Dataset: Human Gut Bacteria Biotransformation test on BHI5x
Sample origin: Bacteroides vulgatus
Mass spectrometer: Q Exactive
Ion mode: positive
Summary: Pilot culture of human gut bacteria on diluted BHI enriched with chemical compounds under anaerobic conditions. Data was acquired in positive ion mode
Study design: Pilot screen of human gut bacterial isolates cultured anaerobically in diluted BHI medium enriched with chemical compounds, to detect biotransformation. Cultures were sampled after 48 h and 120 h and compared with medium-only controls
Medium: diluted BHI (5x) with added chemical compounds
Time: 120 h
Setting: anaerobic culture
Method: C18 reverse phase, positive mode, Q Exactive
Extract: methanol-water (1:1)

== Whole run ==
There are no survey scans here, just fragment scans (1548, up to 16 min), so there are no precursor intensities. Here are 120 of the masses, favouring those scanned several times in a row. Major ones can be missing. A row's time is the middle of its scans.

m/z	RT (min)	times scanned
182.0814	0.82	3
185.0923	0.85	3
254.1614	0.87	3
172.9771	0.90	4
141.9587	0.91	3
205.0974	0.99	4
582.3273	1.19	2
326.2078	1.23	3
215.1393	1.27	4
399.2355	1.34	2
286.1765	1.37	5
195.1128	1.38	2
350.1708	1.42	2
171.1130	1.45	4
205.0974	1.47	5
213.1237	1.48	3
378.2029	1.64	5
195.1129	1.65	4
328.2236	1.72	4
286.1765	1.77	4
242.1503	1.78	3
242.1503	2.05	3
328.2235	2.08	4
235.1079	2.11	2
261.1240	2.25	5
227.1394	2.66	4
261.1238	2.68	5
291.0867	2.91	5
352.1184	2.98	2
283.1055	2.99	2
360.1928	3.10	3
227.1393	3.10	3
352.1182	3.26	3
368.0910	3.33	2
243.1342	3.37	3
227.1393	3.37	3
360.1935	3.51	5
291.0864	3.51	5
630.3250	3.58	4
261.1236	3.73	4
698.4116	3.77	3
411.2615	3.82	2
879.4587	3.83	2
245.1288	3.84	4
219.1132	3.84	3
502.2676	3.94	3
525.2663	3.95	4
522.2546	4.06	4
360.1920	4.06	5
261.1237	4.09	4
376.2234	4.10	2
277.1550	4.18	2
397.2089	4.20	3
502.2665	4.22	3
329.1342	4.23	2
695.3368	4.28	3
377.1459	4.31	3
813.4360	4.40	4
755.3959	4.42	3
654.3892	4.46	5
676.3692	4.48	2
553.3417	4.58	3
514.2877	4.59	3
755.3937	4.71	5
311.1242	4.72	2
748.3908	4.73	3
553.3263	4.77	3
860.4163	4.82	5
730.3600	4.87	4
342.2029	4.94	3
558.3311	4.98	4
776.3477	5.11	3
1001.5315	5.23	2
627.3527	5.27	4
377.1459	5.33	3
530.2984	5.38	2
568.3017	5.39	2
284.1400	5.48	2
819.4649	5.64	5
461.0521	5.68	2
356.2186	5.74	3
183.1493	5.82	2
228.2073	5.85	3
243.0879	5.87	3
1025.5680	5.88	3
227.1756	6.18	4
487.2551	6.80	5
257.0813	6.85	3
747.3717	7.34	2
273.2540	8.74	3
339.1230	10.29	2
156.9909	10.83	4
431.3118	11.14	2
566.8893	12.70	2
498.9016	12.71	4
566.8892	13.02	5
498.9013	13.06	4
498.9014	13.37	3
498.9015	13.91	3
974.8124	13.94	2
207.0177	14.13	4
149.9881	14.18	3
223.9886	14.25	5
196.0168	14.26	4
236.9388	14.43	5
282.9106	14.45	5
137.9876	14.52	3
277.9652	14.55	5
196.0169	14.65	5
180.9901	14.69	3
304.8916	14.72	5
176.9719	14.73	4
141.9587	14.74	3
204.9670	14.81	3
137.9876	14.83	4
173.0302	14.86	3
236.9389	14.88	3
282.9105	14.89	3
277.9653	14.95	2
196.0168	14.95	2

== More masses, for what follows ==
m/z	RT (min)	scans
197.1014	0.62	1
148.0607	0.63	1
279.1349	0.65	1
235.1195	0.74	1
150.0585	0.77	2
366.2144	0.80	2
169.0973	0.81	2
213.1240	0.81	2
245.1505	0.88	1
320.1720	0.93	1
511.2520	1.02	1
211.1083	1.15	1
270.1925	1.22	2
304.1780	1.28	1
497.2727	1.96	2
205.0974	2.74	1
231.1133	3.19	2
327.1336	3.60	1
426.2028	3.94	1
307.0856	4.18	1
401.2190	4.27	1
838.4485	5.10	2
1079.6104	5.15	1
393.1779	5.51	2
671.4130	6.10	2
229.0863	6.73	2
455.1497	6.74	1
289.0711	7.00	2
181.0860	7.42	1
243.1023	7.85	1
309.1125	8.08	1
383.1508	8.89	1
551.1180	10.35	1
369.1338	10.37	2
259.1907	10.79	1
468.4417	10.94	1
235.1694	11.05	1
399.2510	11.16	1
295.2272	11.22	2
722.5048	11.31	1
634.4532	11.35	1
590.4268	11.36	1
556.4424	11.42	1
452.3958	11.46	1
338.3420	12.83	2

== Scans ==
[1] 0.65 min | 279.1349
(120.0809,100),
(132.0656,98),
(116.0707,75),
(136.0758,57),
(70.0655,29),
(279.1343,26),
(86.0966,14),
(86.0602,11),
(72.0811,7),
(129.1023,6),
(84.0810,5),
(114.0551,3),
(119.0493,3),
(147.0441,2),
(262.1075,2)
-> Level 3: C14H18N2O4 | [M+H]+ | tyrosyl-proline or isomer | NC(Cc1ccc(O)cc1)C(=O)N1CCCC1C(=O)O

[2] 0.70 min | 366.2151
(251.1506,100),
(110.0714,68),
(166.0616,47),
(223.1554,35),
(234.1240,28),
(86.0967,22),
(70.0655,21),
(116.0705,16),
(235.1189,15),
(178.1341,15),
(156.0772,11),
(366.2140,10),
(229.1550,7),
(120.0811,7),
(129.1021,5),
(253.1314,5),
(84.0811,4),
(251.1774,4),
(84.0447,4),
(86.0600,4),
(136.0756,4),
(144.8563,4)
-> [M+H]+ of C17H27N5O4; a weak lead is CC(C)CC(N)C(=O)NC(Cc1cnc[nH]1)C(=O)N1CCCC1C(=O)O or something close to it. Confidence 0.52.
Candidates for C17H27N5O4 [M+H]+, with the chance of each:
  CC(C)CC(N)C(=O)NC(Cc1cnc[nH]1)C(=O)N1CCCC1C(=O)O (0.39)
  CCC(C)C(N)C(=O)NC(Cc1cnc[nH]1)C(=O)N1CCCC1C(=O)O (0.17)
  other (0.44)

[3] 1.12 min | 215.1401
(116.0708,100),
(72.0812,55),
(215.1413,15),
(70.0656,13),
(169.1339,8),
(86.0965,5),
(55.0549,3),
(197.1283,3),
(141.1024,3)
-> Valylproline, C10H18N2O3, [M+H]+, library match (level 2). SMILES CC(C)C(N)C(=O)N1CCCC1C(=O)O Stereochemistry is not determined.

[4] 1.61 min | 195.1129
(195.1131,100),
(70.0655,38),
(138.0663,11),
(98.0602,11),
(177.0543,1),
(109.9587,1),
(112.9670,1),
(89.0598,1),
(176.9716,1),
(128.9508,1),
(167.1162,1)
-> [M+H]+ of C10H14N2O2; a weak lead is O=C1C2CCCN2C(=O)C2CCCN12 or something close to it. Confidence 0.61.

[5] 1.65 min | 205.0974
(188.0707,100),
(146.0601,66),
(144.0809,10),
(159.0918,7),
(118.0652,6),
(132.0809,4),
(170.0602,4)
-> Tryptophan, C11H12N2O2, [M+H]+, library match (level 2). SMILES NC(Cc1c[nH]c2ccccc12)C(=O)O Alternative with the same formula: O=C(O)CNCc1c[nH]c2ccccc12.

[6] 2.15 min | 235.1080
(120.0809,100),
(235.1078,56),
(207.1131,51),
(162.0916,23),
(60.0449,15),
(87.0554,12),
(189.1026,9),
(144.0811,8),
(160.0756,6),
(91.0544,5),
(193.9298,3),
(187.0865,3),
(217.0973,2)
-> Losses from the precursor: CO to 207.1131. [M+H]+ of C12H14N2O3; a weak lead is CYCLO(-PHE-SER), O=C1NC(Cc2ccccc2)C(=O)NC1CO or something close to it. Confidence 0.63.

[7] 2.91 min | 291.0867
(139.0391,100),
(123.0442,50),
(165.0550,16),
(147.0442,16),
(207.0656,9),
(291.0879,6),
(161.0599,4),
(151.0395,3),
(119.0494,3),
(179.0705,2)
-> [M+H]+, C15H14O6, Oc1cc(O)c2c(c1)OC(c1ccc(O)c(O)c1)C(O)C2, epicatechin [level 2] The spectrum does not separate it from 3`,4,4`,5,7-Pentahydroxyflavan (Oc1cc(O)c2c(c1)OC(c1ccc(O)c(O)c1)CC2O).

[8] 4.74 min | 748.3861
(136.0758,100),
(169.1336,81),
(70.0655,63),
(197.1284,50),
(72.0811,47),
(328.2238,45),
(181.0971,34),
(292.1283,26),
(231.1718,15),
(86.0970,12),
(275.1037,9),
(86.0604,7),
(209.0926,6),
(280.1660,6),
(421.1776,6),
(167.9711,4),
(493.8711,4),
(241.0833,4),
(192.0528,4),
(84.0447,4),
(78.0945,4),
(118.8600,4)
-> [M+H]+ of C35H53N7O11; a weak lead is CC(C)CC(NC(=O)C(NC(=O)C1CCCN1C(=O)C(CCC(=O)O)NC(=O)C(CCC(N)=O)NC(=O)C(N)Cc1ccc(O)cc1)C(C)C)C(=O)O or something close to it. Confidence 0.54.

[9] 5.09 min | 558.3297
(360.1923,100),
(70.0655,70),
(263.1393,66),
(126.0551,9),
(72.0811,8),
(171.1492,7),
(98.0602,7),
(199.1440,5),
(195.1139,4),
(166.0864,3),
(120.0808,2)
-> Likely CC(C)C(N)C(=O)NC(C(=O)N1CCCC1C(=O)N1CCCC1C(=O)NC(Cc1ccccc1)C(=O)O)C(C)C or a close isomer (C29H43N5O6, [M+H]+). Confidence 0.78. Class: Polypeptides.

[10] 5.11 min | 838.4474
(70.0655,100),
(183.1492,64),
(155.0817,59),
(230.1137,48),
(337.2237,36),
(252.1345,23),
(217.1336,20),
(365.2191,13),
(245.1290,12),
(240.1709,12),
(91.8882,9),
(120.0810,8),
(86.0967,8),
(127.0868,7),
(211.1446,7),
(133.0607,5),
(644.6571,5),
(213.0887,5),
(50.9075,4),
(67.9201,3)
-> [M+H]+ of C41H59N9O10; a weak lead is CCC(C)C(NC(=O)C1CCCN1C(=O)CNC(=O)C1CCCN1C(=O)C(Cc1ccccc1)NC(=O)C1CCCN1)C(=O)N1CCCC1C(=O)NC(CC(N)=O)C(=O)O or something close to it. Confidence 0.51.
Candidates for C41H59N9O10 [M+H]+, with the chance of each:
  CCC(C)C(NC(=O)C1CCCN1C(=O)CNC(=O)C1CCCN1C(=O)C(Cc1ccccc1)NC(=O)C1CCCN1)C(=O)N1CCCC1C(=O)NC(CC(N)=O)C(=O)O (0.42)
  CC(C)CC(NC(=O)C1CCCN1C(=O)CNC(=O)C1CCCN1C(=O)C(Cc1ccccc1)NC(=O)C1CCCN1)C(=O)N1CCCC1C(=O)NC(CC(N)=O)C(=O)O (in silico) (0.03)
  other (0.55)

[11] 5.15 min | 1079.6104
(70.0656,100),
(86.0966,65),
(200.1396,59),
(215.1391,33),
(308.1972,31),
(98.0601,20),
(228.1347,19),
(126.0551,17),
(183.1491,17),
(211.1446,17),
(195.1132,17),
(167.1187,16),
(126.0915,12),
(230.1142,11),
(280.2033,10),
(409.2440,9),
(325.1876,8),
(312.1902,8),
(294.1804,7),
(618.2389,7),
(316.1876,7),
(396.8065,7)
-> [M+H]+ of C49H82N12O15; a weak lead is CCC(C)C(NC(=O)C(N)CC(N)=O)C(=O)N1CCCC1C(=O)N1CCCC1C(=O)NC(CC(C)C)C(=O)NC(C(=O)NC(CCC(N)=O)C(=O)NC(C(=O)N1CCCC1C(=O)NC(C(=O)O)C(C)C)C(C)O)C(C)O or something close to it. Confidence 0.52.
Candidates for C49H82N12O15 [M+H]+, with the chance of each:
  CCC(C)C(NC(=O)C(N)CC(N)=O)C(=O)N1CCCC1C(=O)N1CCCC1C(=O)NC(CC(C)C)C(=O)NC(C(=O)NC(CCC(N)=O)C(=O)NC(C(=O)N1CCCC1C(=O)NC(C(=O)O)C(C)C)C(C)O)C(C)O (0.25)
  other (0.75)

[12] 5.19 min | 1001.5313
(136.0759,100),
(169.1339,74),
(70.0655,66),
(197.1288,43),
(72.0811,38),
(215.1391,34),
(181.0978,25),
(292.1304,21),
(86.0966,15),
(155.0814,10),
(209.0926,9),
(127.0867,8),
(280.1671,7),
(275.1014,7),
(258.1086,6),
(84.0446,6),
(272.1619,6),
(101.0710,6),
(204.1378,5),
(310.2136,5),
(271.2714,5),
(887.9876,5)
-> Likely CC(C)CC(NC(=O)C(NC(=O)C1CCCN1C(=O)C(CCC(=O)O)NC(=O)C(CCC(N)=O)NC(=O)C(N)Cc1ccc(O)cc1)C(C)C)C(=O)NCC(=O)N1CCCC1C(=O)NC(C(=O)O)C(C)C or a close isomer (C47H72N10O14, [M+H]+). Confidence 0.73.

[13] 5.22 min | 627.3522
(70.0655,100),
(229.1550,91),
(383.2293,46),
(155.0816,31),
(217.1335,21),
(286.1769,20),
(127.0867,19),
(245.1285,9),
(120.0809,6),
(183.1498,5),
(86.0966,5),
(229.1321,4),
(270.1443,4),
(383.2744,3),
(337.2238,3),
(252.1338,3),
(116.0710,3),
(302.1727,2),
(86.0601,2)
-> Likely Isoleucine, L-prolyl-phenylalanyl-prolylglycyl-prolyl-, CCC(C)C(NC(=O)C1CCCN1C(=O)CNC(=O)C1CCCN1C(=O)C(Cc1ccccc1)NC(=O)C1CCCN1)C(=O)O or a close isomer (C32H46N6O7, [M+H]+). Confidence 0.74.

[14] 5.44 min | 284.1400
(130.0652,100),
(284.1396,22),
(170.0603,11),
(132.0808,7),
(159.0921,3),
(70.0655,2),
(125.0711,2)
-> C16H17N3O2, seen as [M+H]+. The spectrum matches cyclo(L-Trp-L-Pro), C(c1c[nH]c2ccccc12)C1NC(=O)C2CCCN2C1=O (MSI level 2).

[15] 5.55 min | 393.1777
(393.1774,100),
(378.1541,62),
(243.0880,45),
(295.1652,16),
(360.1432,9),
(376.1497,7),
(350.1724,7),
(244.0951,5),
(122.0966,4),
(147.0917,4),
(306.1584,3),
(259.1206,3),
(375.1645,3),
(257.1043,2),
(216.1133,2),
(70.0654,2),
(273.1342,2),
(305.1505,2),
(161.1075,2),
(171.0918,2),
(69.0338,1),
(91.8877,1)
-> Losses from the precursor: HNCO to 350.1724. Likely Cc1cc2c(cc1C)N(CC(O)C(O)C(O)CO)c1[nH]c(=O)[nH]c(=O)c1N2C (C18H24N4O6, [M+H]+). Confidence 0.72.
Candidates for C18H24N4O6 [M+H]+, with the chance of each:
  Cc1cc2c(cc1C)N(CC(O)C(O)C(O)CO)c1[nH]c(=O)[nH]c(=O)c1N2C (0.72)
  other (0.28)

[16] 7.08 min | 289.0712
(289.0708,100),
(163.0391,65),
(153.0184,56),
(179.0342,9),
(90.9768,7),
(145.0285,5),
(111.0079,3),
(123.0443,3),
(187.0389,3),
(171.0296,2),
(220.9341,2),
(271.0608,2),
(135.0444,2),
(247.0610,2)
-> [M+H]+ of Eriodictyol (C15H12O6); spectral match. C1(=O)CC(c2ccc(O)c(O)c2)Oc2cc(O)cc(O)c21 Could also be O=C1c2cc(O)cc(O)c2OCC1c1ccc(O)c(O)c1.

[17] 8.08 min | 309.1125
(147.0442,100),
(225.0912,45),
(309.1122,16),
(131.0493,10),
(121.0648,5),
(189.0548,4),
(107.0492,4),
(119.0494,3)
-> [M+H]+, C19H16O4, O=C(C=Cc1ccc(O)cc1)CC(=O)C=Cc1ccc(O)cc1, Bisdemethoxycurcumin [level 2] Ambiguous: 5-hydroxy-1,7-bis(4-hydroxyphenyl)hepta-1,4,6-trien-3-one (O=C(C=Cc1ccc(O)cc1)C=C(O)C=Cc1ccc(O)cc1) fits too.

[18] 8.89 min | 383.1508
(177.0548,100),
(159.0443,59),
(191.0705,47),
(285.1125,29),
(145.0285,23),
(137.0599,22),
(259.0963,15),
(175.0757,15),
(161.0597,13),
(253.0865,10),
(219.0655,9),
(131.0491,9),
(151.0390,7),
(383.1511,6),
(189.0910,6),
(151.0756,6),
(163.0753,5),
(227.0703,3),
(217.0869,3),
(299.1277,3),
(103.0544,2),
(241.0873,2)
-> [M+H]+ of C22H22O6; a weak lead is COc1cc(C=CC(=O)CC(=O)C=Cc2ccc(OC)c(OC)c2)ccc1O or something close to it. Confidence 0.52.
Candidates for C22H22O6 [M+H]+, with the chance of each:
  COc1cc(C=CC(=O)CC(=O)C=Cc2ccc(OC)c(OC)c2)ccc1O (0.19)
  COc1cc(C=CC(=O)CC(=O)C=Cc2cc(C)c(O)c(OC)c2)ccc1O (0.17)
  1,8-bis(4-hydroxy-3-methoxyphenyl)octa-1,6-diene-3,5-dione, COc1cc(C=CC(=O)CC(=O)C=CCc2ccc(O)c(OC)c2)ccc1O (0.10)
  COC1=CC(C=CC(=O)C=C(O)C=Cc2ccc(O)c(OC)c2)=CCC=C1O (0.05)
  COc1cc(C=CC(=O)CC(=O)C(C)=Cc2ccc(O)c(OC)c2)ccc1O (in silico) (0.03)
  other (0.46)

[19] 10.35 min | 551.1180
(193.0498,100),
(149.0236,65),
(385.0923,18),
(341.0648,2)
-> Likely O=C(O)c1ccc(C(=O)OCCOC(=O)c2ccc(C(=O)OCCOC(=O)c3ccc(C(=O)O)cc3)cc2)cc1 (C28H22O12, [M+H]+). Confidence 0.74. Class: Carboxylic acids and derivatives.
Candidates for C28H22O12 [M+H]+, with the chance of each:
  O=C(O)c1ccc(C(=O)OCCOC(=O)c2ccc(C(=O)OCCOC(=O)c3ccc(C(=O)O)cc3)cc2)cc1 (0.74)
  other (0.26)

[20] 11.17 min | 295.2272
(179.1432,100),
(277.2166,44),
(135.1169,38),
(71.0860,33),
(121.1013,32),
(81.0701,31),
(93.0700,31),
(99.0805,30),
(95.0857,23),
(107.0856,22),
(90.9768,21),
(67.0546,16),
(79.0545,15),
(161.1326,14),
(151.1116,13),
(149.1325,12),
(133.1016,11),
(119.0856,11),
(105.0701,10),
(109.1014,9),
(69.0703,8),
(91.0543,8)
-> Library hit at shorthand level: FA 18:3;O | C18H30O3 | [M+H]+.

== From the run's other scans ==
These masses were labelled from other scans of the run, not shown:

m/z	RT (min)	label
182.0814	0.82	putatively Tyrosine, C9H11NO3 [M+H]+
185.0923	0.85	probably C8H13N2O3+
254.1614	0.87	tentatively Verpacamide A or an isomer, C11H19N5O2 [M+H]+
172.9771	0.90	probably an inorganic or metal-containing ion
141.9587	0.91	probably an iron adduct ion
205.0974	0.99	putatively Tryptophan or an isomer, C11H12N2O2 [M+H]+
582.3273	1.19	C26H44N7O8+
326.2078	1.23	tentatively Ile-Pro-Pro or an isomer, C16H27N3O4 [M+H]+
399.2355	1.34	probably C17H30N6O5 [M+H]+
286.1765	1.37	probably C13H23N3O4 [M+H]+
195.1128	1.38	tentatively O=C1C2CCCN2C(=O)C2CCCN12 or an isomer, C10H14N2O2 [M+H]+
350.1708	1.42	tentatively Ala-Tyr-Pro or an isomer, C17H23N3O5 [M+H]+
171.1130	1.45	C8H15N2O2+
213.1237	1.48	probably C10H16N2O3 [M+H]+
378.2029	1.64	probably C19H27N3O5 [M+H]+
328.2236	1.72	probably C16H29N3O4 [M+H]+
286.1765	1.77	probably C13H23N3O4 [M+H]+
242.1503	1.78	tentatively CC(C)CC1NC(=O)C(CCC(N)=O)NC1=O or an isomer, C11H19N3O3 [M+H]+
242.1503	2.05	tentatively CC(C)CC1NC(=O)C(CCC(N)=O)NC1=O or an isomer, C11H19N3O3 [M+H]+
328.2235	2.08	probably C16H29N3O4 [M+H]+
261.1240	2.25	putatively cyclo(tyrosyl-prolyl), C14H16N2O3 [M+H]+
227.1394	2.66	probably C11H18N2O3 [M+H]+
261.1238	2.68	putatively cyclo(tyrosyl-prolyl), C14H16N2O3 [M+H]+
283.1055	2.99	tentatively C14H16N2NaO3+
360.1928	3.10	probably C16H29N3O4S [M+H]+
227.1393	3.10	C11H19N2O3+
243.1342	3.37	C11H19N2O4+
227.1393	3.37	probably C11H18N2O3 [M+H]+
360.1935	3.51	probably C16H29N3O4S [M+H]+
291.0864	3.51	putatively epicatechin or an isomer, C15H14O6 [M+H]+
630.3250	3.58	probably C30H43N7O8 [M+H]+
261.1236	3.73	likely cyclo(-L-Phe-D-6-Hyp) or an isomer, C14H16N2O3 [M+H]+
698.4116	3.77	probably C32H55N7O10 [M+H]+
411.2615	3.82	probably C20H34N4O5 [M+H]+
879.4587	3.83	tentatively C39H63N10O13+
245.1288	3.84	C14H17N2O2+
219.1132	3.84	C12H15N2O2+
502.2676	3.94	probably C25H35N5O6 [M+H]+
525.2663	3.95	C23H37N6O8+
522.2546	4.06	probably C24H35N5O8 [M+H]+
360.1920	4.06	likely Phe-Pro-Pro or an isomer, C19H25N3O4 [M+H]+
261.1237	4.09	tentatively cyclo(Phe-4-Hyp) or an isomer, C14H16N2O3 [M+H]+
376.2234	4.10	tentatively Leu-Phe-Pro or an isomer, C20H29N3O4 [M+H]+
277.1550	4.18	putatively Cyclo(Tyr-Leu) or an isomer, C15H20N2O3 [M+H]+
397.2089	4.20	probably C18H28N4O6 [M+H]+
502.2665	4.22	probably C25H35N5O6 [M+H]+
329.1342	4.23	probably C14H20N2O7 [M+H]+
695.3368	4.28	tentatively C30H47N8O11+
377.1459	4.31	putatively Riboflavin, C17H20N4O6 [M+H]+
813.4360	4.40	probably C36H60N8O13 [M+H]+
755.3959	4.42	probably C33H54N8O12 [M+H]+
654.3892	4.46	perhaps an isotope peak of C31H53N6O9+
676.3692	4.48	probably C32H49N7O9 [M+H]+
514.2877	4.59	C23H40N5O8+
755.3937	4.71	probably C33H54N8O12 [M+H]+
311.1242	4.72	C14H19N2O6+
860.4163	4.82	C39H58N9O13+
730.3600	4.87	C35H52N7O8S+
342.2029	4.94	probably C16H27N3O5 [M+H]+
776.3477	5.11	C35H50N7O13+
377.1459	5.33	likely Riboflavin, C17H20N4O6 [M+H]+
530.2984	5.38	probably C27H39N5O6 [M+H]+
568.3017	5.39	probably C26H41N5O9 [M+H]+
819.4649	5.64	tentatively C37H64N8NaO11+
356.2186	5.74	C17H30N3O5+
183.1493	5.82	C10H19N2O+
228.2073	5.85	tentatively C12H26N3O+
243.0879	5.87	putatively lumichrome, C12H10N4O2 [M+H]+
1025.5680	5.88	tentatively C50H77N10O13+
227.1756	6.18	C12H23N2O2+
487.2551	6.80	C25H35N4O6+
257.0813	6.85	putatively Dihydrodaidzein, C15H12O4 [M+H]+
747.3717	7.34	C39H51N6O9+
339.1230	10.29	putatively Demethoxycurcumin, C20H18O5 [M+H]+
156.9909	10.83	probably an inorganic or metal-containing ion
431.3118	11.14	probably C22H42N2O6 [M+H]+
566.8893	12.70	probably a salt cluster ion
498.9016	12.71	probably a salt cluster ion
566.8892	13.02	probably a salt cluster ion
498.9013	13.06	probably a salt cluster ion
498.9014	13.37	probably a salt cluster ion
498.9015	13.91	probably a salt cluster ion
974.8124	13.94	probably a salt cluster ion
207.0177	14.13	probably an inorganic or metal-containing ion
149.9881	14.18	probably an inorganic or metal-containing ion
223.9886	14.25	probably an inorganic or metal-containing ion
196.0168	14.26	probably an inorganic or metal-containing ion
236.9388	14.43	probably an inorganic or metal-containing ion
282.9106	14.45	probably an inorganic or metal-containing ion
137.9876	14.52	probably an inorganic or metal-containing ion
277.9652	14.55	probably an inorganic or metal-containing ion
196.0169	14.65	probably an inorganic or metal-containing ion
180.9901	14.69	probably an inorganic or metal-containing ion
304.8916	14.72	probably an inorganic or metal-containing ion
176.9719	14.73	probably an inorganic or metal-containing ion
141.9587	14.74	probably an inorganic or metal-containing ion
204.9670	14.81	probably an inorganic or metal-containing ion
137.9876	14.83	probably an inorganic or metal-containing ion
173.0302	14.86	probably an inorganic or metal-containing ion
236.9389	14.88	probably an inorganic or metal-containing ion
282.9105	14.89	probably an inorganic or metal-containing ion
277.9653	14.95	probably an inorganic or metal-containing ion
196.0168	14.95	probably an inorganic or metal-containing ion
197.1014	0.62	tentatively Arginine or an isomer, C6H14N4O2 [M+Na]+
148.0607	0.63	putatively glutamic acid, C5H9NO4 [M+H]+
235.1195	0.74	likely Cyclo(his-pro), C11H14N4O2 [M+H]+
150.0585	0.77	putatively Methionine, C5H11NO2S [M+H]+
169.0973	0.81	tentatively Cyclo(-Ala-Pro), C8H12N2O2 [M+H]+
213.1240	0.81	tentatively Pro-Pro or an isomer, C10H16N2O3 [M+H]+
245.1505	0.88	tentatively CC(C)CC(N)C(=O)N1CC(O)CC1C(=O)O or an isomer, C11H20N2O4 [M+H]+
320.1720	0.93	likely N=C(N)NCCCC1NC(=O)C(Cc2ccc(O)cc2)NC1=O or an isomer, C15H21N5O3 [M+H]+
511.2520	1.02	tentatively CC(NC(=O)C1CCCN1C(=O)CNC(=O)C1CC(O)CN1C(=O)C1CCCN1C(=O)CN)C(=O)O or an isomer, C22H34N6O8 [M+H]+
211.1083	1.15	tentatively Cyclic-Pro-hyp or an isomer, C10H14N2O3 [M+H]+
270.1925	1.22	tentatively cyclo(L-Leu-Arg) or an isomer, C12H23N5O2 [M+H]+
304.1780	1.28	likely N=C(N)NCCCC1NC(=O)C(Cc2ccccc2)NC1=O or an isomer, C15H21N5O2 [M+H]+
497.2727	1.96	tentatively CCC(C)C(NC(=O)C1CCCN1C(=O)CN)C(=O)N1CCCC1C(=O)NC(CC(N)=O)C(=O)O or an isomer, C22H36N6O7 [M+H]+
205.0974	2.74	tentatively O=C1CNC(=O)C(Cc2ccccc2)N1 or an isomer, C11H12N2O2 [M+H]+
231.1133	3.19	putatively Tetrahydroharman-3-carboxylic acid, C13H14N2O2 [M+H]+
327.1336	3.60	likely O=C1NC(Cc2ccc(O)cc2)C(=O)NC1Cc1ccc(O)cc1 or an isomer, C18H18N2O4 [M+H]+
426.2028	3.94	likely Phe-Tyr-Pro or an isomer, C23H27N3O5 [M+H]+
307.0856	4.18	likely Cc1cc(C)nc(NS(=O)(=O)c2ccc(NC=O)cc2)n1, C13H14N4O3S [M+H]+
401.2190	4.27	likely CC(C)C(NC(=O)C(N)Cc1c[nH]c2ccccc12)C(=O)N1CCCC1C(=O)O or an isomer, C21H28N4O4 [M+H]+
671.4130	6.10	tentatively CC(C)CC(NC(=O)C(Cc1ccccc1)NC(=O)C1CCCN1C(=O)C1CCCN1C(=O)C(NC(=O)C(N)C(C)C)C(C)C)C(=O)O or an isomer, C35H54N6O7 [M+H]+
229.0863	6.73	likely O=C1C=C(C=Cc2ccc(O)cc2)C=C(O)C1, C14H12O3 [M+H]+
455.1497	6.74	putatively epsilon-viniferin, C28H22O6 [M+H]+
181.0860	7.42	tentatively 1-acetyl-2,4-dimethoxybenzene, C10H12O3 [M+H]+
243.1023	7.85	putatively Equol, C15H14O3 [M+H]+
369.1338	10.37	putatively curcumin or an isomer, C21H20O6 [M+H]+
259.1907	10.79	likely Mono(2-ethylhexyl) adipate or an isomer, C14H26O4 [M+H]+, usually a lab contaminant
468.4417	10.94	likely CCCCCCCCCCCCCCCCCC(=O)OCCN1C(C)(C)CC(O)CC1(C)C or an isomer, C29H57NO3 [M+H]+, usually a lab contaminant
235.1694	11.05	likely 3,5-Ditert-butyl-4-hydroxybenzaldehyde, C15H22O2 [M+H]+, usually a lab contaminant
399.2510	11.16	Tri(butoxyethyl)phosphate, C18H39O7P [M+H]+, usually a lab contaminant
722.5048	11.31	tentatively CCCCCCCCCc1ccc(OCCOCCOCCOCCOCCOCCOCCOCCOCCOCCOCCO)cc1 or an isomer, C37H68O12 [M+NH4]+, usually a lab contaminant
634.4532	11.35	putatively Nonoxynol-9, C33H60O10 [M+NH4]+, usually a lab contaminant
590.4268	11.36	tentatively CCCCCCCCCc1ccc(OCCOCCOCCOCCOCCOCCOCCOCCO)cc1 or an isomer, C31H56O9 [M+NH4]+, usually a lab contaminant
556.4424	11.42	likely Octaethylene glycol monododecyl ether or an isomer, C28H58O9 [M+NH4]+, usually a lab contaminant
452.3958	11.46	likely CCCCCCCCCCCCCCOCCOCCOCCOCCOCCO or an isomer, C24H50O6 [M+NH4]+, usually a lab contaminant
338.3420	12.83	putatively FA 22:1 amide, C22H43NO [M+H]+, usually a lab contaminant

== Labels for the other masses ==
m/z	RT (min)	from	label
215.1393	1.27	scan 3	putatively Valylproline, C10H18N2O3 [M+H]+
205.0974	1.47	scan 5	putatively Tryptophan or an isomer, C11H12N2O2 [M+H]+
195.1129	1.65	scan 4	tentatively O=C1C2CCCN2C(=O)C2CCCN12 or an isomer, C10H14N2O2 [M+H]+
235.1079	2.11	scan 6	tentatively CYCLO(-PHE-SER) or an isomer, C12H14N2O3 [M+H]+
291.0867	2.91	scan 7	putatively epicatechin or an isomer, C15H14O6 [M+H]+
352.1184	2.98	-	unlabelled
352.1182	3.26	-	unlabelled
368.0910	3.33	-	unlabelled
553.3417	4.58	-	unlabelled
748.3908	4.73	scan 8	tentatively CC(C)CC(NC(=O)C(NC(=O)C1CCCN1C(=O)C(CCC(=O)O)NC(=O)C(CCC(N)=O)NC(=O)C(N)Cc1ccc(O)cc1)C(C)C)C(=O)O or an isomer, C35H53N7O11 [M+H]+
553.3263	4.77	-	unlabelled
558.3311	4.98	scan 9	likely CC(C)C(N)C(=O)NC(C(=O)N1CCCC1C(=O)N1CCCC1C(=O)NC(Cc1ccccc1)C(=O)O)C(C)C or an isomer, C29H43N5O6 [M+H]+
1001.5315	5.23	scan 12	likely CC(C)CC(NC(=O)C(NC(=O)C1CCCN1C(=O)C(CCC(=O)O)NC(=O)C(CCC(N)=O)NC(=O)C(N)Cc1ccc(O)cc1)C(C)C)C(=O)NCC(=O)N1CCCC1C(=O)NC(C(=O)O)C(C)C or an isomer, C47H72N10O14 [M+H]+
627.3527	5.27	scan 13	likely Isoleucine, L-prolyl-phenylalanyl-prolylglycyl-prolyl- or an isomer, C32H46N6O7 [M+H]+
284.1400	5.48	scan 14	putatively cyclo(L-Trp-L-Pro), C16H17N3O2 [M+H]+
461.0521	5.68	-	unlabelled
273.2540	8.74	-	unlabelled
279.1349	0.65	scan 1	tentatively tyrosyl-proline or an isomer, C14H18N2O4 [M+H]+
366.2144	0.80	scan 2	tentatively CC(C)CC(N)C(=O)NC(Cc1cnc[nH]1)C(=O)N1CCCC1C(=O)O or an isomer, C17H27N5O4 [M+H]+
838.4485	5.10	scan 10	tentatively CCC(C)C(NC(=O)C1CCCN1C(=O)CNC(=O)C1CCCN1C(=O)C(Cc1ccccc1)NC(=O)C1CCCN1)C(=O)N1CCCC1C(=O)NC(CC(N)=O)C(=O)O or an isomer, C41H59N9O10 [M+H]+
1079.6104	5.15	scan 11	tentatively CCC(C)C(NC(=O)C(N)CC(N)=O)C(=O)N1CCCC1C(=O)N1CCCC1C(=O)NC(CC(C)C)C(=O)NC(C(=O)NC(CCC(N)=O)C(=O)NC(C(=O)N1CCCC1C(=O)NC(C(=O)O)C(C)C)C(C)O)C(C)O or an isomer, C49H82N12O15 [M+H]+
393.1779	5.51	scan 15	likely Cc1cc2c(cc1C)N(CC(O)C(O)C(O)CO)c1[nH]c(=O)[nH]c(=O)c1N2C, C18H24N4O6 [M+H]+
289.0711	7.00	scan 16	putatively Eriodictyol or an isomer, C15H12O6 [M+H]+
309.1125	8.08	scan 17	putatively Bisdemethoxycurcumin or an isomer, C19H16O4 [M+H]+
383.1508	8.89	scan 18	tentatively COc1cc(C=CC(=O)CC(=O)C=Cc2ccc(OC)c(OC)c2)ccc1O or an isomer, C22H22O6 [M+H]+
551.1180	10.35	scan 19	likely O=C(O)c1ccc(C(=O)OCCOC(=O)c2ccc(C(=O)OCCOC(=O)c3ccc(C(=O)O)cc3)cc2)cc1, C28H22O12 [M+H]+, usually a lab contaminant
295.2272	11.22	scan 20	putatively FA 18:3;O, C18H30O3 [M+H]+

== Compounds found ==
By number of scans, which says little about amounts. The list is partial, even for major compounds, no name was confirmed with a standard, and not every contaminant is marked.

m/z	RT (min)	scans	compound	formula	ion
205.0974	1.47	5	putatively Tryptophan or an isomer	C11H12N2O2	[M+H]+
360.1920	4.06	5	likely Phe-Pro-Pro or an isomer	C19H25N3O4	[M+H]+
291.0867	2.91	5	putatively epicatechin or an isomer	C15H14O6	[M+H]+
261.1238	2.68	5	putatively cyclo(tyrosyl-prolyl)	C14H16N2O3	[M+H]+
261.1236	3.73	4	likely cyclo(-L-Phe-D-6-Hyp) or an isomer	C14H16N2O3	[M+H]+
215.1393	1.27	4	putatively Valylproline	C10H18N2O3	[M+H]+
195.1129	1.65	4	tentatively O=C1C2CCCN2C(=O)C2CCCN12 or an isomer	C10H14N2O2	[M+H]+
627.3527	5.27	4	likely Isoleucine, L-prolyl-phenylalanyl-prolylglycyl-prolyl- or an isomer	C32H46N6O7	[M+H]+
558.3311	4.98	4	likely CC(C)C(N)C(=O)NC(C(=O)N1CCCC1C(=O)N1CCCC1C(=O)NC(Cc1ccccc1)C(=O)O)C(C)C or an isomer	C29H43N5O6	[M+H]+
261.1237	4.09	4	tentatively cyclo(Phe-4-Hyp) or an isomer	C14H16N2O3	[M+H]+
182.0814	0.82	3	putatively Tyrosine	C9H11NO3	[M+H]+
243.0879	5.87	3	putatively lumichrome	C12H10N4O2	[M+H]+
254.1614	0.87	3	tentatively Verpacamide A or an isomer	C11H19N5O2	[M+H]+
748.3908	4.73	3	tentatively CC(C)CC(NC(=O)C(NC(=O)C1CCCN1C(=O)C(CCC(=O)O)NC(=O)C(CCC(N)=O)NC(=O)C(N)Cc1ccc(O)cc1)C(C)C)C(=O)O or an isomer	C35H53N7O11	[M+H]+
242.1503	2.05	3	tentatively CC(C)CC1NC(=O)C(CCC(N)=O)NC1=O or an isomer	C11H19N3O3	[M+H]+
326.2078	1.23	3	tentatively Ile-Pro-Pro or an isomer	C16H27N3O4	[M+H]+
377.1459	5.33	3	likely Riboflavin	C17H20N4O6	[M+H]+
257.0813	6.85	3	putatively Dihydrodaidzein	C15H12O4	[M+H]+
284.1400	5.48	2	putatively cyclo(L-Trp-L-Pro)	C16H17N3O2	[M+H]+
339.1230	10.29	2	putatively Demethoxycurcumin	C20H18O5	[M+H]+
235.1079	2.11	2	tentatively CYCLO(-PHE-SER) or an isomer	C12H14N2O3	[M+H]+
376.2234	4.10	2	tentatively Leu-Phe-Pro or an isomer	C20H29N3O4	[M+H]+
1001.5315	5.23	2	likely CC(C)CC(NC(=O)C(NC(=O)C1CCCN1C(=O)C(CCC(=O)O)NC(=O)C(CCC(N)=O)NC(=O)C(N)Cc1ccc(O)cc1)C(C)C)C(=O)NCC(=O)N1CCCC1C(=O)NC(C(=O)O)C(C)C or an isomer	C47H72N10O14	[M+H]+
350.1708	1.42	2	tentatively Ala-Tyr-Pro or an isomer	C17H23N3O5	[M+H]+
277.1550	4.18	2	putatively Cyclo(Tyr-Leu) or an isomer	C15H20N2O3	[M+H]+
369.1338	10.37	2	putatively curcumin or an isomer	C21H20O6	[M+H]+
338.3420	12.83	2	putatively FA 22:1 amide, usually a lab contaminant	C22H43NO	[M+H]+
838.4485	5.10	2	tentatively CCC(C)C(NC(=O)C1CCCN1C(=O)CNC(=O)C1CCCN1C(=O)C(Cc1ccccc1)NC(=O)C1CCCN1)C(=O)N1CCCC1C(=O)NC(CC(N)=O)C(=O)O or an isomer	C41H59N9O10	[M+H]+
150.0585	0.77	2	putatively Methionine	C5H11NO2S	[M+H]+
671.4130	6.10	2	tentatively CC(C)CC(NC(=O)C(Cc1ccccc1)NC(=O)C1CCCN1C(=O)C1CCCN1C(=O)C(NC(=O)C(N)C(C)C)C(C)C)C(=O)O or an isomer	C35H54N6O7	[M+H]+
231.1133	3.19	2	putatively Tetrahydroharman-3-carboxylic acid	C13H14N2O2	[M+H]+
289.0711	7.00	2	putatively Eriodictyol or an isomer	C15H12O6	[M+H]+
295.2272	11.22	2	putatively FA 18:3;O	C18H30O3	[M+H]+
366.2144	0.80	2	tentatively CC(C)CC(N)C(=O)NC(Cc1cnc[nH]1)C(=O)N1CCCC1C(=O)O or an isomer	C17H27N5O4	[M+H]+
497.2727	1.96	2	tentatively CCC(C)C(NC(=O)C1CCCN1C(=O)CN)C(=O)N1CCCC1C(=O)NC(CC(N)=O)C(=O)O or an isomer	C22H36N6O7	[M+H]+
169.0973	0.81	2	tentatively Cyclo(-Ala-Pro)	C8H12N2O2	[M+H]+
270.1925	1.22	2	tentatively cyclo(L-Leu-Arg) or an isomer	C12H23N5O2	[M+H]+
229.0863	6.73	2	likely O=C1C=C(C=Cc2ccc(O)cc2)C=C(O)C1	C14H12O3	[M+H]+
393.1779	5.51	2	likely Cc1cc2c(cc1C)N(CC(O)C(O)C(O)CO)c1[nH]c(=O)[nH]c(=O)c1N2C	C18H24N4O6	[M+H]+
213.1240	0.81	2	tentatively Pro-Pro or an isomer	C10H16N2O3	[M+H]+
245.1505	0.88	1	tentatively CC(C)CC(N)C(=O)N1CC(O)CC1C(=O)O or an isomer	C11H20N2O4	[M+H]+
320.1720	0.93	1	likely N=C(N)NCCCC1NC(=O)C(Cc2ccc(O)cc2)NC1=O or an isomer	C15H21N5O3	[M+H]+
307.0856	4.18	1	likely Cc1cc(C)nc(NS(=O)(=O)c2ccc(NC=O)cc2)n1	C13H14N4O3S	[M+H]+
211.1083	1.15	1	tentatively Cyclic-Pro-hyp or an isomer	C10H14N2O3	[M+H]+
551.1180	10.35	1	likely O=C(O)c1ccc(C(=O)OCCOC(=O)c2ccc(C(=O)OCCOC(=O)c3ccc(C(=O)O)cc3)cc2)cc1, usually a lab contaminant	C28H22O12	[M+H]+
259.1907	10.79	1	likely Mono(2-ethylhexyl) adipate or an isomer, usually a lab contaminant	C14H26O4	[M+H]+
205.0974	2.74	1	tentatively O=C1CNC(=O)C(Cc2ccccc2)N1 or an isomer	C11H12N2O2	[M+H]+
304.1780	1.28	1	likely N=C(N)NCCCC1NC(=O)C(Cc2ccccc2)NC1=O or an isomer	C15H21N5O2	[M+H]+
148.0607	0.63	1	putatively glutamic acid	C5H9NO4	[M+H]+
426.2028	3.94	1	likely Phe-Tyr-Pro or an isomer	C23H27N3O5	[M+H]+
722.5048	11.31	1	tentatively CCCCCCCCCc1ccc(OCCOCCOCCOCCOCCOCCOCCOCCOCCOCCOCCO)cc1 or an isomer, usually a lab contaminant	C37H68O12	[M+NH4]+
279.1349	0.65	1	tentatively tyrosyl-proline or an isomer	C14H18N2O4	[M+H]+
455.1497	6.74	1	putatively epsilon-viniferin	C28H22O6	[M+H]+
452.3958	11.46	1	likely CCCCCCCCCCCCCCOCCOCCOCCOCCOCCO or an isomer, usually a lab contaminant	C24H50O6	[M+NH4]+
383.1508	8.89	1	tentatively COc1cc(C=CC(=O)CC(=O)C=Cc2ccc(OC)c(OC)c2)ccc1O or an isomer	C22H22O6	[M+H]+
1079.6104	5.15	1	tentatively CCC(C)C(NC(=O)C(N)CC(N)=O)C(=O)N1CCCC1C(=O)N1CCCC1C(=O)NC(CC(C)C)C(=O)NC(C(=O)NC(CCC(N)=O)C(=O)NC(C(=O)N1CCCC1C(=O)NC(C(=O)O)C(C)C)C(C)O)C(C)O or an isomer	C49H82N12O15	[M+H]+
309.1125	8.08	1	putatively Bisdemethoxycurcumin or an isomer	C19H16O4	[M+H]+
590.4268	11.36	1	tentatively CCCCCCCCCc1ccc(OCCOCCOCCOCCOCCOCCOCCOCCO)cc1 or an isomer, usually a lab contaminant	C31H56O9	[M+NH4]+
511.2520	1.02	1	tentatively CC(NC(=O)C1CCCN1C(=O)CNC(=O)C1CC(O)CN1C(=O)C1CCCN1C(=O)CN)C(=O)O or an isomer	C22H34N6O8	[M+H]+
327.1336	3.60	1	likely O=C1NC(Cc2ccc(O)cc2)C(=O)NC1Cc1ccc(O)cc1 or an isomer	C18H18N2O4	[M+H]+
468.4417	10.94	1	likely CCCCCCCCCCCCCCCCCC(=O)OCCN1C(C)(C)CC(O)CC1(C)C or an isomer, usually a lab contaminant	C29H57NO3	[M+H]+
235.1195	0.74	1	likely Cyclo(his-pro)	C11H14N4O2	[M+H]+
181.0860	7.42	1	tentatively 1-acetyl-2,4-dimethoxybenzene	C10H12O3	[M+H]+
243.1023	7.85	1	putatively Equol	C15H14O3	[M+H]+
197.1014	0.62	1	tentatively Arginine or an isomer	C6H14N4O2	[M+Na]+
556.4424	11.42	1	likely Octaethylene glycol monododecyl ether or an isomer, usually a lab contaminant	C28H58O9	[M+NH4]+
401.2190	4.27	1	likely CC(C)C(NC(=O)C(N)Cc1c[nH]c2ccccc12)C(=O)N1CCCC1C(=O)O or an isomer	C21H28N4O4	[M+H]+
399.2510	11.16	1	Tri(butoxyethyl)phosphate, usually a lab contaminant	C18H39O7P	[M+H]+
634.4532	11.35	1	putatively Nonoxynol-9, usually a lab contaminant	C33H60O10	[M+NH4]+
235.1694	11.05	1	likely 3,5-Ditert-butyl-4-hydroxybenzaldehyde, usually a lab contaminant	C15H22O2	[M+H]+